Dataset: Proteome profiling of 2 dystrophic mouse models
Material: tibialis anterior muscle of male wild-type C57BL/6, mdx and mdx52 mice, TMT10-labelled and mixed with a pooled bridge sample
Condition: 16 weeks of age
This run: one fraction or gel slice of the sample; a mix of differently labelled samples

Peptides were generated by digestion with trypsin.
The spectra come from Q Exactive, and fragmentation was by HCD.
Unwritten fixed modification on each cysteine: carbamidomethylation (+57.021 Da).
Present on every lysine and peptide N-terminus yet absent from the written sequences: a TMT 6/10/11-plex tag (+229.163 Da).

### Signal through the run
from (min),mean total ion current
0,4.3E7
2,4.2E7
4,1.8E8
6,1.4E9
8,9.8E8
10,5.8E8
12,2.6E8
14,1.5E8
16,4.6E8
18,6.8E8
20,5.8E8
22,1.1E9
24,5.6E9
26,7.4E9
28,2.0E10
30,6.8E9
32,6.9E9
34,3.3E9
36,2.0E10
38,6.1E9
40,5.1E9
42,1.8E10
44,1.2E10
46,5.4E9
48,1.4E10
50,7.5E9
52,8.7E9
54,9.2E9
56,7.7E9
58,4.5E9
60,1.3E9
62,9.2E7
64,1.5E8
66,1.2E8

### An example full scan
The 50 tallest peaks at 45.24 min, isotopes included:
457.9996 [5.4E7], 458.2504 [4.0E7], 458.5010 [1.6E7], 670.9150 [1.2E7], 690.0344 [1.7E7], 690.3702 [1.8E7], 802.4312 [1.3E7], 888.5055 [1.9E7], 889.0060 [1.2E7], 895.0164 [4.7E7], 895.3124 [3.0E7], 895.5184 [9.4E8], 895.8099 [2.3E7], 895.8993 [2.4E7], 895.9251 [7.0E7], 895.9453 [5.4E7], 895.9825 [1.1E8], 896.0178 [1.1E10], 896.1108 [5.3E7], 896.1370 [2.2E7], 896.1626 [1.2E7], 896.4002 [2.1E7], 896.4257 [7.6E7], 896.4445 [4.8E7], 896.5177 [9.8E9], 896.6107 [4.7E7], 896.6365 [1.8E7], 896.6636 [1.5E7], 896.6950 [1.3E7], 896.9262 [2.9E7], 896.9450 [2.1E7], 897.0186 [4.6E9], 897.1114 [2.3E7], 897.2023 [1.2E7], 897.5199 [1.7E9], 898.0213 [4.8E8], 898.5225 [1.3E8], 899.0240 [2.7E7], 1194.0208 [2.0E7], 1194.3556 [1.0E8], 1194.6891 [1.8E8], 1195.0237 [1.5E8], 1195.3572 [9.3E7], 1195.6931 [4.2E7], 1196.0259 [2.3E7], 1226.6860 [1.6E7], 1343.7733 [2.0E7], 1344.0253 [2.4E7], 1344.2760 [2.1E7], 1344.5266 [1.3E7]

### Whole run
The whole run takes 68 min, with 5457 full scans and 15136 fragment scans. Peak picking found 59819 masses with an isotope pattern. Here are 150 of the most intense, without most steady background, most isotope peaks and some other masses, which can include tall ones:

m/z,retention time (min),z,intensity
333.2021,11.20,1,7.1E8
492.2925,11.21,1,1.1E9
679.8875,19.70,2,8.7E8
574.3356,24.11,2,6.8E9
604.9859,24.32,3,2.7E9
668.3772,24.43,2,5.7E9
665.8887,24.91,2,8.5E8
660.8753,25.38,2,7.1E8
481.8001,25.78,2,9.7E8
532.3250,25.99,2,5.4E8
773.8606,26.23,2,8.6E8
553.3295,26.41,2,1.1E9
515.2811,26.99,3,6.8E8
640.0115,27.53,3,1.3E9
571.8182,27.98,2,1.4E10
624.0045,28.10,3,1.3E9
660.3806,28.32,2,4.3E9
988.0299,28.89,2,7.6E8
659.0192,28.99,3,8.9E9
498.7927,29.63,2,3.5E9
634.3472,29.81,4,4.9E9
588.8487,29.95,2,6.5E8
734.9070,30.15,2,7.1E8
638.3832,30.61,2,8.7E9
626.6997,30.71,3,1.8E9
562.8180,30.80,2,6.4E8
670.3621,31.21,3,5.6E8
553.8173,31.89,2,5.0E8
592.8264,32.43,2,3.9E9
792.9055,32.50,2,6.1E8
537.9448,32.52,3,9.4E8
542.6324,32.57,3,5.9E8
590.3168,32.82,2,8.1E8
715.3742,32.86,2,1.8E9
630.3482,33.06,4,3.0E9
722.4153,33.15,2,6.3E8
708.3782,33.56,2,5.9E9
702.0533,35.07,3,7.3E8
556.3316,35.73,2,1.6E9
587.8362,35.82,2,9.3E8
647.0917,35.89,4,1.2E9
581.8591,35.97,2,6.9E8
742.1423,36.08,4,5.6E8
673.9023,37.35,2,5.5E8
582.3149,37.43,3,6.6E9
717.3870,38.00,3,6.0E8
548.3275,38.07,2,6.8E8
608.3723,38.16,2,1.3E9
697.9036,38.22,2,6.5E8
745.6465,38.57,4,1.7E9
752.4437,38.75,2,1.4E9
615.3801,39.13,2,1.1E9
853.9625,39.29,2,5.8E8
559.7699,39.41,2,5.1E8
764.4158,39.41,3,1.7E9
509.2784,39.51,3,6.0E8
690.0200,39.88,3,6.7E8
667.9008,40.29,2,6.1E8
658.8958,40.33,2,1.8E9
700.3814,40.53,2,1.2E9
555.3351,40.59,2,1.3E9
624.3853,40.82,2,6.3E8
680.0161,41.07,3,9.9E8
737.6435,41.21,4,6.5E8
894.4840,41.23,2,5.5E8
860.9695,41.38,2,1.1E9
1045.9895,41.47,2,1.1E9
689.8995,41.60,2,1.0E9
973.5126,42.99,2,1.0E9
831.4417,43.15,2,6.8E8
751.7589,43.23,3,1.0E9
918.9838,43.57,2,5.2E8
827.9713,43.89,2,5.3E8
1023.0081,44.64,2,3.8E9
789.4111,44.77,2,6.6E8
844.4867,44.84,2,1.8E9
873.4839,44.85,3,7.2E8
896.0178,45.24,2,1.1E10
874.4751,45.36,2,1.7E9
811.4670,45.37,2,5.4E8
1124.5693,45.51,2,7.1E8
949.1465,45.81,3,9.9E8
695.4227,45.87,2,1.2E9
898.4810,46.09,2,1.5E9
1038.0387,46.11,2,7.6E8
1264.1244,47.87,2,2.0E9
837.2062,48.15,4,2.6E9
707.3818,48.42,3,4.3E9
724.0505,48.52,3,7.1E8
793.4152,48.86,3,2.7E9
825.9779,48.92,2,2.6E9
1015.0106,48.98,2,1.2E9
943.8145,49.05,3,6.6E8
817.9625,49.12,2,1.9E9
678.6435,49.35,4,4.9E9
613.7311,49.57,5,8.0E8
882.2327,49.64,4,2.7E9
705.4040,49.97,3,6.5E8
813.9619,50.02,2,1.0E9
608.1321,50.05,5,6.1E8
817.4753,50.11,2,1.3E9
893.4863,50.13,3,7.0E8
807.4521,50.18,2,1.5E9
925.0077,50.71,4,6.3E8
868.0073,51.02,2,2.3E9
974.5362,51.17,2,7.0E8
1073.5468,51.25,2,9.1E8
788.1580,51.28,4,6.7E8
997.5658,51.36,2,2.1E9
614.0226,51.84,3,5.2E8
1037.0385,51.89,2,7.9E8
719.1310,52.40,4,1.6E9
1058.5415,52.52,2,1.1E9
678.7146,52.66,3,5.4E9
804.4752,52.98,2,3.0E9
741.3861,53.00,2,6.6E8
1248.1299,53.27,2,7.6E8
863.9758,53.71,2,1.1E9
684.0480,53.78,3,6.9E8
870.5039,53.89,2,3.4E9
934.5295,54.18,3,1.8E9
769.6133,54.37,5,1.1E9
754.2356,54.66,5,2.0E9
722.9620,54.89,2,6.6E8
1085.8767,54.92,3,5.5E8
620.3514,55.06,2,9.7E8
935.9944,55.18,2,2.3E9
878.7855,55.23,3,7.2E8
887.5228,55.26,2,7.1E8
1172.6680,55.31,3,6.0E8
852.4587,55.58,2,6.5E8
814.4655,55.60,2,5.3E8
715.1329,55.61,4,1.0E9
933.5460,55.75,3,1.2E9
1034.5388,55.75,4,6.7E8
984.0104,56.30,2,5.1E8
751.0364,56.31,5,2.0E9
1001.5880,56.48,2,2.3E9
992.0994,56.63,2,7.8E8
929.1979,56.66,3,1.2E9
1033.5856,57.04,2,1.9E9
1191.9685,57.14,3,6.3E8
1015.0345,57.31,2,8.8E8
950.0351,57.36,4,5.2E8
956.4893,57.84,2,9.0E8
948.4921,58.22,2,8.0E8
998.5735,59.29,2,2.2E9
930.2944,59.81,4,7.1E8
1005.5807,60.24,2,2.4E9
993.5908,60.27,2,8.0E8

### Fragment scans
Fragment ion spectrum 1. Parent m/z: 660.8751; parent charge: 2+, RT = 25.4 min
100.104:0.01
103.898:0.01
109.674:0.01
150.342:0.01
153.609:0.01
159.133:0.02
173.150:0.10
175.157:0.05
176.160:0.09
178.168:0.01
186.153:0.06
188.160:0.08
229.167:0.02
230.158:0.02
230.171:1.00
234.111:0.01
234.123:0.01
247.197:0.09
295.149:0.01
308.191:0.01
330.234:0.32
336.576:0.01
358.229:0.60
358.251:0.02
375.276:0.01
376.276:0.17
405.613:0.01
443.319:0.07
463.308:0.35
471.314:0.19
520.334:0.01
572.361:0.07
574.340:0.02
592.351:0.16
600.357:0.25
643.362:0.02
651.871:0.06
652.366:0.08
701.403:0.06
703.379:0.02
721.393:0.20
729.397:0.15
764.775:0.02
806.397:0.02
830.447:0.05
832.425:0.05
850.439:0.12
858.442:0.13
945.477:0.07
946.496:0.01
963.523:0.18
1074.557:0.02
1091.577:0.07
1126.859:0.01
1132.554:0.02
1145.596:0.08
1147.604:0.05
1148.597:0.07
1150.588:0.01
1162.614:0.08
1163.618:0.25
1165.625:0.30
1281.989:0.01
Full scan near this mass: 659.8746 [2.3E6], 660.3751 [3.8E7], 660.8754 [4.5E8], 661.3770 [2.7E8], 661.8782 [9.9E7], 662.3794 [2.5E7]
Plausible peptides: {"QLEEESK": "firm"}
What each peak is: {"cleaved tag": 230.171, "b1+": 358.229, "y2+": 463.308, "a1+": 330.234, "b3+": 600.357, "y4+": 721.393, "b2+": 471.314, "y6+": 963.523, "y1+": 376.276, "y3+": 592.351, "b4+": 729.397, "b5+": 858.442, "y5+": 850.439, "precursor-NH3++": 652.366, "a2+": 443.319, "a3+": 572.361, "b6+": 945.477, "a4+": 701.403, "precursor-H2O++": 651.871, "a5+": 830.447, "y5-H2O+": 832.425, "y3-H2O+": 574.340, "y4-H2O+": 703.379, "y6-NH3+": 946.496}

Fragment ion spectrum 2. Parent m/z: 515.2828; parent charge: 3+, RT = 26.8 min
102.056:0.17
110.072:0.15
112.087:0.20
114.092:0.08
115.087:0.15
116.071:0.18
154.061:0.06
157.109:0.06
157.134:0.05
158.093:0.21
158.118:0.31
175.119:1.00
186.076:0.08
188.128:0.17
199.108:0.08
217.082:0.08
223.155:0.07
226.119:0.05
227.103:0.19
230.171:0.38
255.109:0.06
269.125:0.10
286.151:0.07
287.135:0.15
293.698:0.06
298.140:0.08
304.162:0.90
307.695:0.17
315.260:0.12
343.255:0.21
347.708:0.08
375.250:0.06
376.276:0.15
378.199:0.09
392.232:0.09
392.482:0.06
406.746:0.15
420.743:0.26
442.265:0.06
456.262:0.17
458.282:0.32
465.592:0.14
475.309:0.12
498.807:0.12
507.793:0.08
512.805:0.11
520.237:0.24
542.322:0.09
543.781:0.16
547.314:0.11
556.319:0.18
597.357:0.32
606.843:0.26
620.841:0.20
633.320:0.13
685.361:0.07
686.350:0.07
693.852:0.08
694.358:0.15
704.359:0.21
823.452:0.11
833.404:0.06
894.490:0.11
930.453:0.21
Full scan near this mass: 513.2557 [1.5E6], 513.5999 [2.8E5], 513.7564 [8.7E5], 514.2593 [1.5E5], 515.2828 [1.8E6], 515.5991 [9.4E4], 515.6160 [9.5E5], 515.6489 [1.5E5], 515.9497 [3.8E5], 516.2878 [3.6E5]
Plausible peptides: {"IDRPEAISEER": "firm"}
What each peak is: {"y1+": 175.119, "y2+": 304.162, "cleaved tag": 230.171, "b3-NH3+": 597.357, "b2+": 458.282, "b5++": 420.743, "y4+": 520.237, "y6+": 704.359, "y8+": 930.453, "y1-NH3+": 158.093, "b1+": 343.255, "imm R-NH3": 112.087, "b9++": 620.841, "internal-PE": 227.103, "b8++": 556.319, "imm E": 102.056, "b6++": 456.262, "b3++": 307.695, "y9++": 543.781, "y2-NH3+": 287.135, "y5+": 633.320, "a1+": 315.260, "b8-H2O++": 547.314, "b7++": 512.805, "b6-NH3+": 894.490, "b5-NH3+": 823.452, "internal-SE": 217.082, "internal-PEA": 298.140, "internal-PE-CO": 199.108, "b4-NH3++": 347.708, "b10++": 685.361, "y2-H2O+": 286.151, "y6-H2O+": 686.350, "y1-H2O+": 157.109, "y7+": 833.404}

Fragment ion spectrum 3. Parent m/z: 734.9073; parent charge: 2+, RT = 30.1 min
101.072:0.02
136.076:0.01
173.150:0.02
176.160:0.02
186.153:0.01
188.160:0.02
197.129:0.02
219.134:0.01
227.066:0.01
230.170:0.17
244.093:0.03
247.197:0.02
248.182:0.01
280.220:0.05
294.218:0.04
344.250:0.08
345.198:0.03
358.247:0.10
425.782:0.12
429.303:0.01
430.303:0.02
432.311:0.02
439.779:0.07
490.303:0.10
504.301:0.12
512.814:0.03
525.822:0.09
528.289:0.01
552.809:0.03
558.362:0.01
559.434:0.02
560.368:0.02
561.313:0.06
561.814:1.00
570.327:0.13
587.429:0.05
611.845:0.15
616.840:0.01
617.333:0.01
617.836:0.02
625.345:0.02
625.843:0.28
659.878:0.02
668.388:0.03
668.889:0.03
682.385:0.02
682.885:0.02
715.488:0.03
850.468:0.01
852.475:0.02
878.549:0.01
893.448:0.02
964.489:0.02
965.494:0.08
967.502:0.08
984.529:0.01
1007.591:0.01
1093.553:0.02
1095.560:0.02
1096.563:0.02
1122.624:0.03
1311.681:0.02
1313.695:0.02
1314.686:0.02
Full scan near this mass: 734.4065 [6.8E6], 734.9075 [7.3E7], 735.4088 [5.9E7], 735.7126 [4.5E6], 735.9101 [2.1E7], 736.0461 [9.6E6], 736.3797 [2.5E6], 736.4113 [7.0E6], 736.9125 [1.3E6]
Plausible peptides: {"KQYEDQLS": "firm"}
What each peak is: {"b5++": 561.814, "b6++": 625.843, "cleaved tag": 230.170, "b4++": 504.301, "b1+": 587.429, "internal-DQ": 244.093, "b5+": 1122.624, "b2+": 715.488, "b5-H2O++": 552.809, "b7++ 13C": 682.885, "b6-NH3++ 13C": 617.836, "a1+": 559.434, "b7++": 682.385, "imm Q": 101.072, "b3+": 878.549, "b6-NH3++": 617.333, "y2+": 219.134, "b4+": 1007.591, "b6-H2O++": 616.840, "imm Y": 136.076}

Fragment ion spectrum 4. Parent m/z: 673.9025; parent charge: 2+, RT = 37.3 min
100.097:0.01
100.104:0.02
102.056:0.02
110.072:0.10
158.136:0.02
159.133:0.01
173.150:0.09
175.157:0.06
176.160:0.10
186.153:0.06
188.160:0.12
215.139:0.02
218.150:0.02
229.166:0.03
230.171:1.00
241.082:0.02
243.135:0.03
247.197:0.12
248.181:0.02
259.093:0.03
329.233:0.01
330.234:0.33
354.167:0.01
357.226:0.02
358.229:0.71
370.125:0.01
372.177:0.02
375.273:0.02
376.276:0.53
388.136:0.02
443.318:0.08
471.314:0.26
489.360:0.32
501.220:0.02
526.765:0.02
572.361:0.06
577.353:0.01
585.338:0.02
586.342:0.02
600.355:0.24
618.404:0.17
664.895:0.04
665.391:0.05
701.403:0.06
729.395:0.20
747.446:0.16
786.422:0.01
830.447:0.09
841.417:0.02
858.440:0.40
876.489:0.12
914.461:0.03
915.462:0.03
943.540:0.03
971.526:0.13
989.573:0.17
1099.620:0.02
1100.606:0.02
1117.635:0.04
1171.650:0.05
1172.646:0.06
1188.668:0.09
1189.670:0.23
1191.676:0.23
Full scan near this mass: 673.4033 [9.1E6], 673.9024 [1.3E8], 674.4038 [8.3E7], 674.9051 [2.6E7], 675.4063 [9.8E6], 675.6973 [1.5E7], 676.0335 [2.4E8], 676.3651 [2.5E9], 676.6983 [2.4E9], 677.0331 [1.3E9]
Plausible peptides: {"QLEEEIK": "firm"}
What each peak is: {"cleaved tag": 230.171, "b1+": 358.229, "y1+": 376.276, "b5+": 858.440, "a1+": 330.234, "y2+": 489.360, "b2+": 471.314, "b3+": 600.355, "b4+": 729.395, "y6+": 989.573, "y3+": 618.404, "y4+": 747.446, "b6+": 971.526, "y5+": 876.489, "a5+": 830.447, "a2+": 443.318, "a4+": 701.403, "a3+": 572.361, "precursor-NH3++": 665.391, "precursor-H2O++": 664.895, "internal-LE": 243.135, "internal-EE": 259.093, "internal-LEEE": 501.220, "internal-LEE": 372.177, "internal-LE-CO": 215.139, "imm E": 102.056, "b5-NH3+": 841.417, "internal-EEE": 388.136, "internal-EE-H2O": 241.082, "internal-LEE-H2O": 354.167, "internal-EEE-H2O": 370.125}

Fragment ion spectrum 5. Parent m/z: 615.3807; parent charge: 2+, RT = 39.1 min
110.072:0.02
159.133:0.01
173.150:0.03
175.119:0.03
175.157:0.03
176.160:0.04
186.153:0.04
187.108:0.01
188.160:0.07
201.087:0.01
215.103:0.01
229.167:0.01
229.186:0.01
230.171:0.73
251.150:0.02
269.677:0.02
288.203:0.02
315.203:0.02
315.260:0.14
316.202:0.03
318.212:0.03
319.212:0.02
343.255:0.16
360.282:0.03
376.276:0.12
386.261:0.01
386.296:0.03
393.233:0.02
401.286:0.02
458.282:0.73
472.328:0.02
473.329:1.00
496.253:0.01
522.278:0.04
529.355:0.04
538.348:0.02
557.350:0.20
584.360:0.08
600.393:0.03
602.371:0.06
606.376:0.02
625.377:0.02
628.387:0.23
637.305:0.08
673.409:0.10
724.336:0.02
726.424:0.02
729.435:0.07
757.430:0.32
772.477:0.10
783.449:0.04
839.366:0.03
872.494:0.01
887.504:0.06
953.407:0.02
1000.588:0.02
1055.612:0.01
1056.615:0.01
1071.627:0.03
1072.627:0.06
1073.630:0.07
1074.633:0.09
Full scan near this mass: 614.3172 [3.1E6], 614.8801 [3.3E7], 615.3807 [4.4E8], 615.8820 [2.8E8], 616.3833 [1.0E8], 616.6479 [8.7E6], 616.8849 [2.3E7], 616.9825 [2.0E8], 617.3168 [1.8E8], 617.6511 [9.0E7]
Plausible peptides: {"LDVAEPK": "firm"}
What each peak is: {"y2+": 473.329, "cleaved tag": 230.171, "b2+": 458.282, "b5+": 757.430, "b4+": 628.387, "b3+": 557.350, "b1+": 343.255, "a1+": 315.260, "y1+": 376.276, "y5+": 772.477, "y4+": 673.409, "y3-H2O+": 584.360, "a5+": 729.435, "y6+": 887.504, "y3+": 602.371, "a3+": 529.355, "a4+": 600.393, "precursor-H2O++": 606.376, "internal-DV": 215.103, "internal-DV-CO": 187.108, "internal-AE": 201.087}

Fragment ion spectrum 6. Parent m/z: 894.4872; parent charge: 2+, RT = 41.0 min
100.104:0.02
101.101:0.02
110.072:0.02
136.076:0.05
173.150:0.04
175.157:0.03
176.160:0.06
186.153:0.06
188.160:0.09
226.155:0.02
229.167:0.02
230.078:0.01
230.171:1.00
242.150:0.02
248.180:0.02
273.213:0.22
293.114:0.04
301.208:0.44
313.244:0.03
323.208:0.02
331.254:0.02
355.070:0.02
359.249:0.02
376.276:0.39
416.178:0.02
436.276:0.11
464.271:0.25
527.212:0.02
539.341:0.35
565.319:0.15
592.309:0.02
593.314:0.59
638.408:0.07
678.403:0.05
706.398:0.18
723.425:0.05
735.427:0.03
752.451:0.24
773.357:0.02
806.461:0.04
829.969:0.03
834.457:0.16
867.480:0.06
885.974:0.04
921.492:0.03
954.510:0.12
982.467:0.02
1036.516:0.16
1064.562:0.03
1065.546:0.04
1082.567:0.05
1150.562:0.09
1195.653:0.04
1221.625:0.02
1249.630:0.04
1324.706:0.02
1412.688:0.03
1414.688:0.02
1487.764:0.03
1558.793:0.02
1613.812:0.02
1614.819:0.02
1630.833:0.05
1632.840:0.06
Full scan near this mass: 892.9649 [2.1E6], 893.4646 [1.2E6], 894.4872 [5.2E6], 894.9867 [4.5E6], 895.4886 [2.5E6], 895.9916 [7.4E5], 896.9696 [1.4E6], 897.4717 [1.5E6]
Plausible peptides: {"AYELQSDNVYK": "firm"}
What each peak is: {"cleaved tag": 230.171, "b3+": 593.314, "b1+": 301.208, "y1+": 376.276, "y2+": 539.341, "b2+": 464.271, "y4+": 752.451, "a1+": 273.213, "b4+": 706.398, "b5+": 834.457, "b7+": 1036.516, "a3+": 565.319, "y6+": 954.510, "a2+": 436.276, "b8+": 1150.562, "y3+": 638.408, "y5+": 867.480, "imm Y": 136.076, "a4+": 678.403, "y7+": 1082.567, "b9+": 1249.630, "precursor-NH3++": 885.974, "y7-NH3+": 1065.546, "internal-YE": 293.114, "a5+": 806.461, "y8+": 1195.653, "b6+": 921.492, "y10+": 1487.764, "y4-NH3+": 735.427, "b10+": 1412.688, "y7-H2O+": 1064.562, "y9+": 1324.706, "y1-NH3+": 359.249, "internal-SDNV": 416.178, "a9+": 1221.625, "internal-LQ": 242.150, "internal-DN": 230.078}

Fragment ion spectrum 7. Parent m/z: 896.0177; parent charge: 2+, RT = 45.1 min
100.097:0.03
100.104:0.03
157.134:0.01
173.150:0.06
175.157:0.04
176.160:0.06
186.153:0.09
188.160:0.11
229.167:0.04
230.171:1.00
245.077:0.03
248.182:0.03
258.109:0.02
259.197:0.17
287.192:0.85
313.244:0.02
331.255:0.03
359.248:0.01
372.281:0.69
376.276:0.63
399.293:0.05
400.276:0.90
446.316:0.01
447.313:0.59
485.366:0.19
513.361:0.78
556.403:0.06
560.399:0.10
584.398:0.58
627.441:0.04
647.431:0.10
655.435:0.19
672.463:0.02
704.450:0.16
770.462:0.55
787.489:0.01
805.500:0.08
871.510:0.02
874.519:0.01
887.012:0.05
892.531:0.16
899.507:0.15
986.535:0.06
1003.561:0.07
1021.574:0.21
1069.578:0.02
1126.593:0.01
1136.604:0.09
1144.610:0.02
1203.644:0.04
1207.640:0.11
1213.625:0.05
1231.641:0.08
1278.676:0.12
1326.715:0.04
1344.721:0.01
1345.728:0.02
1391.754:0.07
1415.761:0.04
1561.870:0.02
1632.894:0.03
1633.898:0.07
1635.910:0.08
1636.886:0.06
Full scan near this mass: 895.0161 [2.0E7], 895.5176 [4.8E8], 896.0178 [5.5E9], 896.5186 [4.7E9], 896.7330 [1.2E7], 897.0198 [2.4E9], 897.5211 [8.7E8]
Plausible peptides: {"GILAADESTGSIAK": "firm"}
What each peak is: {"cleaved tag": 230.171, "b2+": 400.276, "b1+": 287.192, "b3+": 513.361, "a2+": 372.281, "y1+": 376.276, "y2+": 447.313, "b4+": 584.398, "b6+": 770.462, "y8+": 1021.574, "b5+": 655.435, "a3+": 485.366, "a1+": 259.197, "y7+": 892.531, "y5+": 704.450, "b7+": 899.507, "y11+": 1278.676, "y10+": 1207.640, "y4+": 647.431, "y3+": 560.399, "y9+": 1136.604, "y6+": 805.500, "b11+": 1231.641, "y12+": 1391.754, "y8-H2O+": 1003.561, "b8+": 986.535, "a4+": 556.403, "precursor-H2O++": 887.012, "b11-H2O+": 1213.625, "a11+": 1203.644, "b13+": 1415.761, "a5+": 627.441, "b12-H2O+": 1326.715, "internal-DE": 245.077, "a7+": 871.510, "internal-AAD": 258.109, "b12+ 13C": 1345.728, "b9-H2O+": 1069.578, "b10+": 1144.610, "b10-H2O+": 1126.593, "y7-H2O+": 874.519, "b12+": 1344.721, "y1-NH3+": 359.248, "y6-H2O+": 787.489}

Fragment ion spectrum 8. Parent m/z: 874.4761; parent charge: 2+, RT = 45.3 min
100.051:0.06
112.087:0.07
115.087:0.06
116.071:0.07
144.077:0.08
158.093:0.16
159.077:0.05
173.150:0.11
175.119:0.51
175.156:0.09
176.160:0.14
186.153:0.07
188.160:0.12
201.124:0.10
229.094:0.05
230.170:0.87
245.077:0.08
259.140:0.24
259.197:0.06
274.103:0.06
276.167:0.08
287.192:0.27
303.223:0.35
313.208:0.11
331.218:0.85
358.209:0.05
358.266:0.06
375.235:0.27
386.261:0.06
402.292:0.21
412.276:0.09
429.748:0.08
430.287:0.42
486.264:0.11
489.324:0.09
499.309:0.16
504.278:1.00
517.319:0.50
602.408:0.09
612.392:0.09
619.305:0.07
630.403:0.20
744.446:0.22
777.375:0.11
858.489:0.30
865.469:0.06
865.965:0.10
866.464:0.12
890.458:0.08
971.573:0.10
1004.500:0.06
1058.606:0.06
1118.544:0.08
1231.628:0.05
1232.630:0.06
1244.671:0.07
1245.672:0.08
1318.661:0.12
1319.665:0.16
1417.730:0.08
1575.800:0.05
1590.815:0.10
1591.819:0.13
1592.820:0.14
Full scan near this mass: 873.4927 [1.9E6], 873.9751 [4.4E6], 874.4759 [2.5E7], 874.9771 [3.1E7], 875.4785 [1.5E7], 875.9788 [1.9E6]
Plausible peptides: {"TVSLNNLSADEVTR": "firm"}
What each peak is: {"y4+": 504.278, "cleaved tag": 230.170, "b1+": 331.218, "y1+": 175.119, "b3+": 517.319, "b2+": 430.287, "a1+": 303.223, "b6+": 858.489, "y3+": 375.235, "y2-NH3+": 259.140, "b5+": 744.446, "a2+": 402.292, "b4+": 630.403, "y1-NH3+": 158.093, "y12+ 13C": 1319.665, "b3-H2O+": 499.309, "y12+": 1318.661, "precursor-NH3++ 13C": 866.464, "y7+": 777.375, "y4-H2O+": 486.264, "b7+": 971.573, "precursor-NH3++": 865.965, "internal-SL": 201.124, "b2-H2O+": 412.276, "a4+": 602.408, "b4-H2O+": 612.392, "a3+": 489.324, "internal-DE": 245.077, "y2+": 276.167, "y10+": 1118.544, "y8+": 890.458, "y13+": 1417.730, "b10+ 13C": 1245.672, "b10+": 1244.671, "imm R-NH3": 112.087, "y5+": 619.305, "precursor-H2O++": 865.469, "y9+": 1004.500, "internal-SAD": 274.103, "b8+": 1058.606, "y11+ 13C": 1232.630, "internal-NN": 229.094, "y3-NH3+": 358.209, "internal-SA": 159.077, "y11+": 1231.628}

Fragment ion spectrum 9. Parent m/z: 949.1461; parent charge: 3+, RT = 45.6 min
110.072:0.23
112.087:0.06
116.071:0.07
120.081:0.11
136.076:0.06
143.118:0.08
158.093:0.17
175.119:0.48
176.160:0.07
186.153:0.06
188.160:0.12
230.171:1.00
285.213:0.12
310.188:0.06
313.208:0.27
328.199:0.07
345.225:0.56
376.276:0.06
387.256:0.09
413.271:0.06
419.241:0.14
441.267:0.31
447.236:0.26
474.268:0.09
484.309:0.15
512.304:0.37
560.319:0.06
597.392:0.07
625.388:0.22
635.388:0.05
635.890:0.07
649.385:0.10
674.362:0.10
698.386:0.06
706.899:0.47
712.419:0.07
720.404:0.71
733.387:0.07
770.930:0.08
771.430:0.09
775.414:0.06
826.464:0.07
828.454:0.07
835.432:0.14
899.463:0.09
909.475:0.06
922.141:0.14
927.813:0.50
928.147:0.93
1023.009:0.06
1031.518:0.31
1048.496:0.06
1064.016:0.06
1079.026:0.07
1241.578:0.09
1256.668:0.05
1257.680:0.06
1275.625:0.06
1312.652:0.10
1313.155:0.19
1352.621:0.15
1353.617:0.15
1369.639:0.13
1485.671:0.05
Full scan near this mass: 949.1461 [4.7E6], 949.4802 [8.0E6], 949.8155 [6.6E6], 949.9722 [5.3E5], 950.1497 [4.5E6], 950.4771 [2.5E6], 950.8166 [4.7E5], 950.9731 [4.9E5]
Plausible peptides: {"M[+15.9949]QAISNNKDQGGYEDFVEGLR": "good"}
What each peak is: {"cleaved tag": 230.171, "precursor-CH4SO+++ 13C": 928.147, "y6+": 720.404, "y3+": 345.225, "precursor-CH4SO+++": 927.813, "y1+": 175.119, "b3-CH4SO+": 512.304, "b2-CH4SO+": 441.267, "b4-CH4SO+": 625.388, "y1-NH3+": 158.093, "y12-NH3+ 13C": 1353.617, "y12-NH3+": 1352.621, "y7+": 835.432, "y12+": 1369.639, "imm F": 120.081, "y11+": 1241.578, "y4+": 474.268, "y17++": 1079.026, "y3-NH3+": 328.199, "b6-CH4SO+": 826.464, "b5-CH4SO+": 712.419, "imm Y": 136.076, "imm R-NH3": 112.087}

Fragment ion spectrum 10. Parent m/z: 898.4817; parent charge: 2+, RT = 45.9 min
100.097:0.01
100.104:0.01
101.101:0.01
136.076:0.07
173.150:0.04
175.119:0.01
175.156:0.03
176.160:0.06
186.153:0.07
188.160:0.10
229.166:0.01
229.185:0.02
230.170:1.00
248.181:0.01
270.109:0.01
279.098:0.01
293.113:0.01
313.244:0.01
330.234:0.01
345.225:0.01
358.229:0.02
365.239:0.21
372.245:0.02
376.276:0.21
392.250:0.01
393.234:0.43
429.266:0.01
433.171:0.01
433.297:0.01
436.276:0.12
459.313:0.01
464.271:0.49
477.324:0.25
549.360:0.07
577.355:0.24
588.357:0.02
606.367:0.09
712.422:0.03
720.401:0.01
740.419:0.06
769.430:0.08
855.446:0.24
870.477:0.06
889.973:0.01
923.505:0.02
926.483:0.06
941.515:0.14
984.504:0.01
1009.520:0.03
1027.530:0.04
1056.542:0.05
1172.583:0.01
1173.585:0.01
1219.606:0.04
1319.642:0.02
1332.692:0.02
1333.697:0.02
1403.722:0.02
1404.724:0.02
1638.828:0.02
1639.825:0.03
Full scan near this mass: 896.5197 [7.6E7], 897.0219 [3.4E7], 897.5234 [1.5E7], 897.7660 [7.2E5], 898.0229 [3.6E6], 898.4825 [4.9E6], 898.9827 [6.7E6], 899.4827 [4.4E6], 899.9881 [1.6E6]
Plausible peptides: {"YALYDATYETK": "firm"}
What each peak is: {"cleaved tag": 230.170, "b2+": 464.271, "b1+": 393.234, "y2+": 477.324, "b3+": 577.355, "b5+": 855.446, "a1+": 365.239, "y1+": 376.276, "y6+": 941.515, "a2+": 436.276, "y3+": 606.367, "y4+": 769.430, "a3+": 549.360, "imm Y": 136.076, "b4+": 740.419, "y5+": 870.477, "b6+": 926.483, "y7+": 1056.542, "y8+": 1219.606, "b7+": 1027.530, "a4+": 712.422, "b7-H2O+": 1009.520, "y3-H2O+": 588.357, "y10+ 13C": 1404.724, "y9+ 13C": 1333.697, "y9+": 1332.692, "y10+": 1403.722, "b9+": 1319.642, "y6-H2O+": 923.505, "precursor-NH3++": 889.973, "y2-H2O+": 459.313, "b8-H2O+ 13C": 1173.585, "b8-H2O+": 1172.583, "internal-YD": 279.098, "internal-YE": 293.113}

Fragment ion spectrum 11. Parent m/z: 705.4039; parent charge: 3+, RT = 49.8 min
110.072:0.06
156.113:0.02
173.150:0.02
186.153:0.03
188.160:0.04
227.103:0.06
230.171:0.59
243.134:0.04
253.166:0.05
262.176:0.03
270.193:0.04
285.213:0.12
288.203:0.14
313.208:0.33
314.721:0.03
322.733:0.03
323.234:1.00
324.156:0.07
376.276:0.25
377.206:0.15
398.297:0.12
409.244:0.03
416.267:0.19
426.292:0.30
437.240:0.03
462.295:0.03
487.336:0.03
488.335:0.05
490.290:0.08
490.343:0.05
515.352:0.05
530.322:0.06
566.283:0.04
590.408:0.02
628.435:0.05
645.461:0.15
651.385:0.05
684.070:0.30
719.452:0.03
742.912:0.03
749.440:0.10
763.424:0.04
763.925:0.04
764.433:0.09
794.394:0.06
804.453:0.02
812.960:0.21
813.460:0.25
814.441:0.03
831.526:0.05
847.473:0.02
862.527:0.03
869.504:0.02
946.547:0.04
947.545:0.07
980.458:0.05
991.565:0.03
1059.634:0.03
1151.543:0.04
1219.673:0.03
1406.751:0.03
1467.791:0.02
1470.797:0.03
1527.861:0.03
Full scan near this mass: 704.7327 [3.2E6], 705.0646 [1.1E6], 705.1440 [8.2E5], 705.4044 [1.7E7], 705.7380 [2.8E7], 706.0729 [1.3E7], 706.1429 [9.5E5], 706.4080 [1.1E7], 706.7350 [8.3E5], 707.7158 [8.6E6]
Plausible peptides: {"M[+15.9949]LPPEIELDADLRK": "firm"}
What each peak is: {"y3++": 323.234, "cleaved tag": 230.171, "precursor-CH4SO+++": 684.070, "b2-CH4SO+": 426.292, "y1+": 376.276, "y12++ 13C": 813.460, "y12++": 812.960, "y5++": 416.267, "y3+": 645.461, "b1+": 377.206, "b5-CH4SO+": 749.440, "y11++": 764.433, "b2+": 490.290, "internal-PPE": 324.156, "internal-PE": 227.103, "y7++": 530.322, "y9++": 651.385, "y2-NH3+": 515.352, "y3-NH3+": 628.435, "y5+": 831.526, "internal-LR": 270.193, "internal-PPEIE": 566.283, "internal-EI": 243.134, "y6+": 946.547, "b7-CH4SO+": 991.565, "internal-LPPE": 437.240, "y3-NH3++": 314.721, "b9-CH4SO+": 1219.673, "b6-CH4SO+": 862.527, "y7+": 1059.634, "a2+": 462.295, "y11+": 1527.861, "y13++": 869.504, "y12-NH3++": 804.453}

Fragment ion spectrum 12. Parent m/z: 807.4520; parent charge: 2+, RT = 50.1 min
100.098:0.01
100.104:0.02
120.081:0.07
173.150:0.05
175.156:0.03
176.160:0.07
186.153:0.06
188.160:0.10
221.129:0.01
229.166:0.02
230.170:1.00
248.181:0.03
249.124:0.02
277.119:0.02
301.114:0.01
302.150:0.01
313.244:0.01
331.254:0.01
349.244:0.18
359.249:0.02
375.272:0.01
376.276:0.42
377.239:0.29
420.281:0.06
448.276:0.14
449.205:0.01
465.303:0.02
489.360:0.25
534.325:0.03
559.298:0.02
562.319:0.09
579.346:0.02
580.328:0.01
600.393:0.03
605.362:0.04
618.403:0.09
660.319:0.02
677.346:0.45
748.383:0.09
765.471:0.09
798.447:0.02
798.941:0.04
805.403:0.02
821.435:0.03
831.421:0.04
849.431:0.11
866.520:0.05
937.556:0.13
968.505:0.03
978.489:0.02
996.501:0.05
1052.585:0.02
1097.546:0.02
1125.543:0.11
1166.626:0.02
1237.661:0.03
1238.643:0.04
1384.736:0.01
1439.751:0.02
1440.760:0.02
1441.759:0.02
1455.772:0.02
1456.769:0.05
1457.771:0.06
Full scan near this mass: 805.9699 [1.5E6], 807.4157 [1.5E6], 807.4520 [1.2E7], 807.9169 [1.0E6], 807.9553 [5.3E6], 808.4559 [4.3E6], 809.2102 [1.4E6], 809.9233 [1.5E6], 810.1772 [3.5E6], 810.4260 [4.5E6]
Plausible peptides: {"FANDATFEIK": "firm"}
What each peak is: {"cleaved tag": 230.170, "b4+": 677.346, "y1+": 376.276, "b1+": 377.239, "y2+": 489.360, "a1+": 349.244, "b2+": 448.276, "y6+": 937.556, "b6+": 849.431, "b8+": 1125.543, "y3+": 618.403, "b5+": 748.383, "b3+": 562.319, "y4+": 765.471, "imm F": 120.081, "a2+": 420.281, "b7+": 996.501, "y5+": 866.520, "precursor-NH3++": 798.941, "b6-H2O+": 831.421, "y3-H2O+": 600.393, "a3+": 534.325, "y9+": 1237.661, "a7+": 968.505, "a6+": 821.435, "internal-FE": 277.119, "y8+": 1166.626, "precursor-H2O++": 798.447, "b7-H2O+": 978.489, "y7+": 1052.585, "internal-TF": 249.124, "b4-NH3+": 660.319, "y1-NH3+": 359.249, "a8+": 1097.546, "internal-AND": 301.114, "internal-TF-CO": 221.129, "internal-ATFE": 449.205}

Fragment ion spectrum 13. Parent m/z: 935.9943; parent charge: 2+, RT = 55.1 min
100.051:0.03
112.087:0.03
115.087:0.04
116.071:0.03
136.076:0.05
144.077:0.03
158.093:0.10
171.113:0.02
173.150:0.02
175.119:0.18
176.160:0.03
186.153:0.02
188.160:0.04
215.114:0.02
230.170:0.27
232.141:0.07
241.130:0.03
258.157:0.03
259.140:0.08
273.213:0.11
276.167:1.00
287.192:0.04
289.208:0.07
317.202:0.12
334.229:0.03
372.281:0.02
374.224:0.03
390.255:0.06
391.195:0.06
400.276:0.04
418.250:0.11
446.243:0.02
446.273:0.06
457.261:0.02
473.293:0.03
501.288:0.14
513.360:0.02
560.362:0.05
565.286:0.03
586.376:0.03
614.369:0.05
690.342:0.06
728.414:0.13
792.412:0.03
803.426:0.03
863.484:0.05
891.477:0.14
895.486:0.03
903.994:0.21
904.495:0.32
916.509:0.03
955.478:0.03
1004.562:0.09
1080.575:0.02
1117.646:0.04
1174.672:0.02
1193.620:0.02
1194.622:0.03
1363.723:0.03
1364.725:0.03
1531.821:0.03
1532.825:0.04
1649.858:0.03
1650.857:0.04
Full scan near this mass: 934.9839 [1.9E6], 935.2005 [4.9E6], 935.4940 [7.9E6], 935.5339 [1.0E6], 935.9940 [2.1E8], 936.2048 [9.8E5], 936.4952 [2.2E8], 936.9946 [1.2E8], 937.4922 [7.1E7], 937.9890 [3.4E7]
Plausible peptides: {"STM[+15.9949]INYLLGLEDTR": "firm"}
What each peak is: {"y2+": 276.167, "precursor-CH4SO++ 13C": 904.495, "cleaved tag": 230.170, "precursor-CH4SO++": 903.994, "y1+": 175.119, "b6-CH4SO+": 891.477, "b3-CH4SO+": 501.288, "b5-CH4SO+": 728.414, "b1+": 317.202, "b2+": 418.250, "y1-NH3+": 158.093, "b7-CH4SO+": 1004.562, "y2-NH3+": 259.140, "a1+": 289.208, "a2+": 390.255, "y3+": 391.195, "y6+": 690.342, "b4-CH4SO+": 614.369, "imm Y": 136.076, "b8-CH4SO+": 1117.646, "b12-CH4SO+ 13C": 1532.825, "b3+": 565.286, "y8+": 916.509, "y2-H2O+": 258.157, "y7+": 803.426, "imm R-NH3": 112.087, "y10+ 13C": 1194.622, "b12-CH4SO+": 1531.821, "b5+": 792.412, "b6+": 955.478, "b9-CH4SO+": 1174.672, "internal-LG": 171.113, "y10+": 1193.620}

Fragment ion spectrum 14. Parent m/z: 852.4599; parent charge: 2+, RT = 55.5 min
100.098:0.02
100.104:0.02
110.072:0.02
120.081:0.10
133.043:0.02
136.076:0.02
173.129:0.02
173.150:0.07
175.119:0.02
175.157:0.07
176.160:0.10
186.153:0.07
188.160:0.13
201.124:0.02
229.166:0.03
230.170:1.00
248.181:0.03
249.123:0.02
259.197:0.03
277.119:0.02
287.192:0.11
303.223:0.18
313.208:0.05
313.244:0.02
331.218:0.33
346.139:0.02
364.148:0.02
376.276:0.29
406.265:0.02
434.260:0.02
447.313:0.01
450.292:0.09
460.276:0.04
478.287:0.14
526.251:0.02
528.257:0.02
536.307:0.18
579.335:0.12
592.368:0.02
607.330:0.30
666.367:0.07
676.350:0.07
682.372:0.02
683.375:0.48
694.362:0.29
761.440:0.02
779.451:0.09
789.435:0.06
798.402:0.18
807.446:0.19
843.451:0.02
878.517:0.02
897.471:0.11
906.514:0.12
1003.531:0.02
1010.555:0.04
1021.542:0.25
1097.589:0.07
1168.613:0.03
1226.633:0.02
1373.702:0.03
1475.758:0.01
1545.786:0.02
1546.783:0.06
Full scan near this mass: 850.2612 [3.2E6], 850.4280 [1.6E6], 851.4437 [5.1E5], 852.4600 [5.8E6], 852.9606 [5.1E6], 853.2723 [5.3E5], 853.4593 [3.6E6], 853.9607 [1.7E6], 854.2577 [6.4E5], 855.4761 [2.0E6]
Plausible peptides: {"TFESLVDFCK": "firm"}
What each peak is: {"cleaved tag": 230.170, "y3+": 683.375, "b1+": 331.218, "b3+": 607.330, "b4+": 694.362, "y1+": 376.276, "b7+": 1021.542, "b5+": 807.446, "a1+": 303.223, "y4+": 798.402, "y2+": 536.307, "b2+": 478.287, "a3+": 579.335, "b6+": 906.514, "y5+": 897.471, "imm F": 120.081, "a2+": 450.292, "a5+": 779.451, "b4-H2O+": 676.350, "y7+": 1097.589, "a4+": 666.367, "b5-H2O+": 789.435, "b2-H2O+": 460.276, "y6+": 1010.555, "y9+": 1373.702, "b8+": 1168.613, "y8+": 1226.633, "internal-FE": 277.119, "precursor-H2O++": 843.451, "internal-SL": 201.124, "a6+": 878.517, "internal-SL-CO": 173.129, "internal-FES": 364.148, "internal-FE-CO": 249.123, "internal-FES-H2O": 346.139, "b7-H2O+": 1003.531, "imm C(cam)": 133.043}

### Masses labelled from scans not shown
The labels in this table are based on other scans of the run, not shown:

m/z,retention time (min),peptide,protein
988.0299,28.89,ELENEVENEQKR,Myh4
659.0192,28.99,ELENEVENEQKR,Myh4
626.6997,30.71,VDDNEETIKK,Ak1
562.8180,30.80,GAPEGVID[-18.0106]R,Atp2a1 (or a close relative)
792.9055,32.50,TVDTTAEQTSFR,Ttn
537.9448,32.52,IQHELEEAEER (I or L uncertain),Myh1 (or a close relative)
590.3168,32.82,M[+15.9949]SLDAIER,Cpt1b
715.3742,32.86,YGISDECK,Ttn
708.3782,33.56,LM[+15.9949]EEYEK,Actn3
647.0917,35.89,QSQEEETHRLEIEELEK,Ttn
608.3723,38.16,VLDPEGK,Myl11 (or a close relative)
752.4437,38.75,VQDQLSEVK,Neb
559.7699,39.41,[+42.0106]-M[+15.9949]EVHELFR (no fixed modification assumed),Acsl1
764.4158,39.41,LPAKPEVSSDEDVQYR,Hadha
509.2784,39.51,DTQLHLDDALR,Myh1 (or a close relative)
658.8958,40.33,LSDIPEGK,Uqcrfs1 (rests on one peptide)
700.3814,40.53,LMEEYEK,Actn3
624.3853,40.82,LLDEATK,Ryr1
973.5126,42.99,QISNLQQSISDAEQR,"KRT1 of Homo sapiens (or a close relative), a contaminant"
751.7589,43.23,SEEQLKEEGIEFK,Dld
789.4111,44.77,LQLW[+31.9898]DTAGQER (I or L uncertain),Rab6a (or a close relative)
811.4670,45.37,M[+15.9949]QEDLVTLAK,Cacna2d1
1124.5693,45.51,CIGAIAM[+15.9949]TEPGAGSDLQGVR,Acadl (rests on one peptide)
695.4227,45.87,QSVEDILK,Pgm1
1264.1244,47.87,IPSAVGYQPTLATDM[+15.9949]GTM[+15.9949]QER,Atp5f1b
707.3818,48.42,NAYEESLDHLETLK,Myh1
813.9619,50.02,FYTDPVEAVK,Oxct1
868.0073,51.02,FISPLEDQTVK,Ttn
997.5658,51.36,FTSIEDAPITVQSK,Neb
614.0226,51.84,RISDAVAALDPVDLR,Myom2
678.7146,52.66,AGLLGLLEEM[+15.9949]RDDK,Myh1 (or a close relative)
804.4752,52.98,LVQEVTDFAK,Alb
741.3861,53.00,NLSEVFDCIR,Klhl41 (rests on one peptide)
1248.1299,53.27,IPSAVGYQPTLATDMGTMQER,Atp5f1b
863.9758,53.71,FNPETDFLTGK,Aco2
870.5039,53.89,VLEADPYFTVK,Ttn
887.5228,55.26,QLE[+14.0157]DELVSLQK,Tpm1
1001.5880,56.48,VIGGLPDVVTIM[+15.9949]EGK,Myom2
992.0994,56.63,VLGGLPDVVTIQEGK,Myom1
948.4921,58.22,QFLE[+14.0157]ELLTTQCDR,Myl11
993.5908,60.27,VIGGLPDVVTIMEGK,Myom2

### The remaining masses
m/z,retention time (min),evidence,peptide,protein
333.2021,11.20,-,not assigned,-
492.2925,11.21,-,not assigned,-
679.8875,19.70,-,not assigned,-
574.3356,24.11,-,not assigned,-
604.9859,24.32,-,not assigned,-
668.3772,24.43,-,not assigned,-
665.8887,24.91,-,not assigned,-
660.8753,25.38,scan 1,QLEEESK,Myh4 (or a close relative)
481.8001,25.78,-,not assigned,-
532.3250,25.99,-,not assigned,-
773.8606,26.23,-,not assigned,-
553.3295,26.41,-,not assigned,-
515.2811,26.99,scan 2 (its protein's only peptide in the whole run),IDRPEAISEER,Sar1b (rests on one peptide)
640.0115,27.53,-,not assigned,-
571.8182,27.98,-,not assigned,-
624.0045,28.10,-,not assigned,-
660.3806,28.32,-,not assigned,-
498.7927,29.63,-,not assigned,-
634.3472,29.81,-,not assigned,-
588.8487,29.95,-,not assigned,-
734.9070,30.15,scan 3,KQYEDQLS,Ryr1
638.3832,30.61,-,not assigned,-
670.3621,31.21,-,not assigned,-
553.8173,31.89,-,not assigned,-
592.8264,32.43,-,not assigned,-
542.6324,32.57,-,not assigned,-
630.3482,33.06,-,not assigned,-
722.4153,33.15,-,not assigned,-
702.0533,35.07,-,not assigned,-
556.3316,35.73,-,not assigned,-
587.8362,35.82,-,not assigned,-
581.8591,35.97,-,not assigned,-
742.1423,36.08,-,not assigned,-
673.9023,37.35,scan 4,QLEEEIK,Myh1 (or a close relative)
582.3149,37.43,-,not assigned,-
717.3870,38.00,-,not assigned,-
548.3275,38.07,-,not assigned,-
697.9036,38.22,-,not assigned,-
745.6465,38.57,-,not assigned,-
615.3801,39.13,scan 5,LDVAEPK,Obscn
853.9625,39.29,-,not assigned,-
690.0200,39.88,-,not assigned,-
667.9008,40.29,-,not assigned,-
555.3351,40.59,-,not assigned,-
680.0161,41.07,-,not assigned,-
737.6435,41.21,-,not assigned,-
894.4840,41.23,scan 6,AYELQSDNVYK,Neb
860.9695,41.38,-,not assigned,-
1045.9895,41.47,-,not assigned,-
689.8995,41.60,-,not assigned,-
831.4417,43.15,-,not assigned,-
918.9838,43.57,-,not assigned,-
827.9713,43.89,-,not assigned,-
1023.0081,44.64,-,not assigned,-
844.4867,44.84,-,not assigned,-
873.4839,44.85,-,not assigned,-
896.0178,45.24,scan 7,GILAADESTGSIAK,Aldoa
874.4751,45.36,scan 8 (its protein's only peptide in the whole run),TVSLNNLSADEVTR,Ndufa2 (rests on one peptide)
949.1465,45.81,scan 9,M[+15.9949]QAISNNKDQGGYEDFVEGLR,Myl1
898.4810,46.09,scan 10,YALYDATYETK,Cfl2 (or a close relative)
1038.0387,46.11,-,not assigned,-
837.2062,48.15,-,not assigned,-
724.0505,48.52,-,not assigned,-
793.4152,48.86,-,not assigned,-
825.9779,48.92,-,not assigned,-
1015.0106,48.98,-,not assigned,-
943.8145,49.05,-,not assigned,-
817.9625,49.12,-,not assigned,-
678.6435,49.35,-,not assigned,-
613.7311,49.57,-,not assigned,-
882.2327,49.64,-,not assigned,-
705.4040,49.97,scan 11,M[+15.9949]LPPEIELDADLRK,Ttn
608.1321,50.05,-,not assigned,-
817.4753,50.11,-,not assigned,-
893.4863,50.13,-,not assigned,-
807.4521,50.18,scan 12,FANDATFEIK,Pdha1
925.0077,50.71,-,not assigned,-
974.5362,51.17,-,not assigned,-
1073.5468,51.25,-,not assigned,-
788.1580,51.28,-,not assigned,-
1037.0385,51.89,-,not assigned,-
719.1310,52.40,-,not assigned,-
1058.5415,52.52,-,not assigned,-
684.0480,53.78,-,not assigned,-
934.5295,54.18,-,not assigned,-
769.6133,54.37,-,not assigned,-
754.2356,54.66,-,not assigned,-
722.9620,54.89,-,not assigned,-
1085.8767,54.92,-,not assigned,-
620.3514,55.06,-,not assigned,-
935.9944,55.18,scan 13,STM[+15.9949]INYLLGLEDTR,Srl
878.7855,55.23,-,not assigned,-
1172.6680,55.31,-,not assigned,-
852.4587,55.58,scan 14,TFESLVDFCK,Hadh
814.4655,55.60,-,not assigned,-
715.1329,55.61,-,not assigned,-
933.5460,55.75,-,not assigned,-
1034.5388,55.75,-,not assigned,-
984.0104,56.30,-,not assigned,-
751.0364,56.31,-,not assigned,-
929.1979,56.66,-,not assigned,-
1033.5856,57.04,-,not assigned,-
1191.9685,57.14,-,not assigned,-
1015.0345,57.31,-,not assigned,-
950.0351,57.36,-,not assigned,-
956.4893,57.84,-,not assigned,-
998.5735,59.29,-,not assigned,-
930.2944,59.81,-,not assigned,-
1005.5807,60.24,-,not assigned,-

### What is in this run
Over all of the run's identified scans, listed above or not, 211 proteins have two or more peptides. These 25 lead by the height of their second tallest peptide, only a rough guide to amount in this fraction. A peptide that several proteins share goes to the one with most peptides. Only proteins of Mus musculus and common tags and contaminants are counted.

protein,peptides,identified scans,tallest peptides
"Myosin-4 (Myh4, Q5SX39)",32,122,8.9E9 8.3E9 8.2E9
"Myosin-1 (Myh1, Q5SX40)",91,185,7.7E9 7.5E9 5.4E9
"Titin (Ttn, A2ASS6)",169,224,3.4E9 2.3E9 1.8E9
"Nebulin (Neb, A0A571BF58)",61,82,2.1E9 1.4E9 5.5E8
"Myosin regulatory light chain 11 (Myl11, P97457)",15,23,1.3E9 8.0E8 4.3E8
"Ryanodine receptor 1 (Ryr1, E9PZQ0)",16,17,7.1E8 6.3E8 1.6E8
"Myomesin 2 (Myom2, Q14BI5)",16,26,2.3E9 5.2E8 1.8E8
"Sarcoplasmic/endoplasmic reticulum calcium ATPase 1 (Atp2a1, Q8R429)",19,64,6.4E8 4.9E8 4.8E8
"Obscurin (Obscn, A2AAJ9)",10,12,1.1E9 4.2E8 6.1E6
"Actin, alpha skeletal muscle (Acta1, P68134)",9,17,4.2E8 4.0E8 2.6E8
"Tropomyosin beta chain (Tpm2, P58774)",23,34,3.7E8 3.2E8 1.9E8
"Aconitate hydratase, mitochondrial (Aco2, Q99KI0)",9,10,1.1E9 3.1E8 1.7E7
"Phosphorylase b kinase regulatory subunit beta (Phkb, Q7TSH2)",5,9,4.1E8 2.9E8 7.2E7
"AMP deaminase 1 (Ampd1, Q3V1D3)",7,8,3.0E8 2.8E8 1.4E7
"Keratin, type II cytoskeletal 1 (KRT1, P04264, Homo sapiens), a common contaminant",6,7,1.0E9 2.2E8 1.5E8
"Creatine kinase M-type (Ckm, P07310)",11,18,4.5E8 1.8E8 1.7E8
"Fructose-bisphosphate aldolase A (Aldoa, P05064)",7,19,1.1E10 1.7E8 4.3E7
"Glutathione S-transferase Mu 2 (Gstm2, P15626)",2,3,2.5E8 1.7E8
"Tropomyosin alpha-1 chain (Tpm1, P58771)",11,16,7.1E8 1.6E8 1.0E8
"26S proteasome regulatory subunit 6A (Psmc3, O88685)",3,4,2.4E8 1.6E8 3.0E7
"Peptidyl-prolyl cis-trans isomerase B (Ppib, P24369)",2,2,1.9E8 1.6E8
"ATP synthase F(1) complex catalytic subunit beta, mitochondrial (Atp5f1b, P56480)",6,17,2.0E9 1.5E8 7.9E7
"Filamin-C (Flnc, Q8VHX6)",9,9,2.1E8 1.5E8 1.2E8
"L-lactate dehydrogenase A chain (Ldha, P06151)",4,5,1.5E8 1.5E8 1.2E7
"Small ribosomal subunit protein eS1 (Rps3a, P97351)",2,2,2.8E8 1.4E8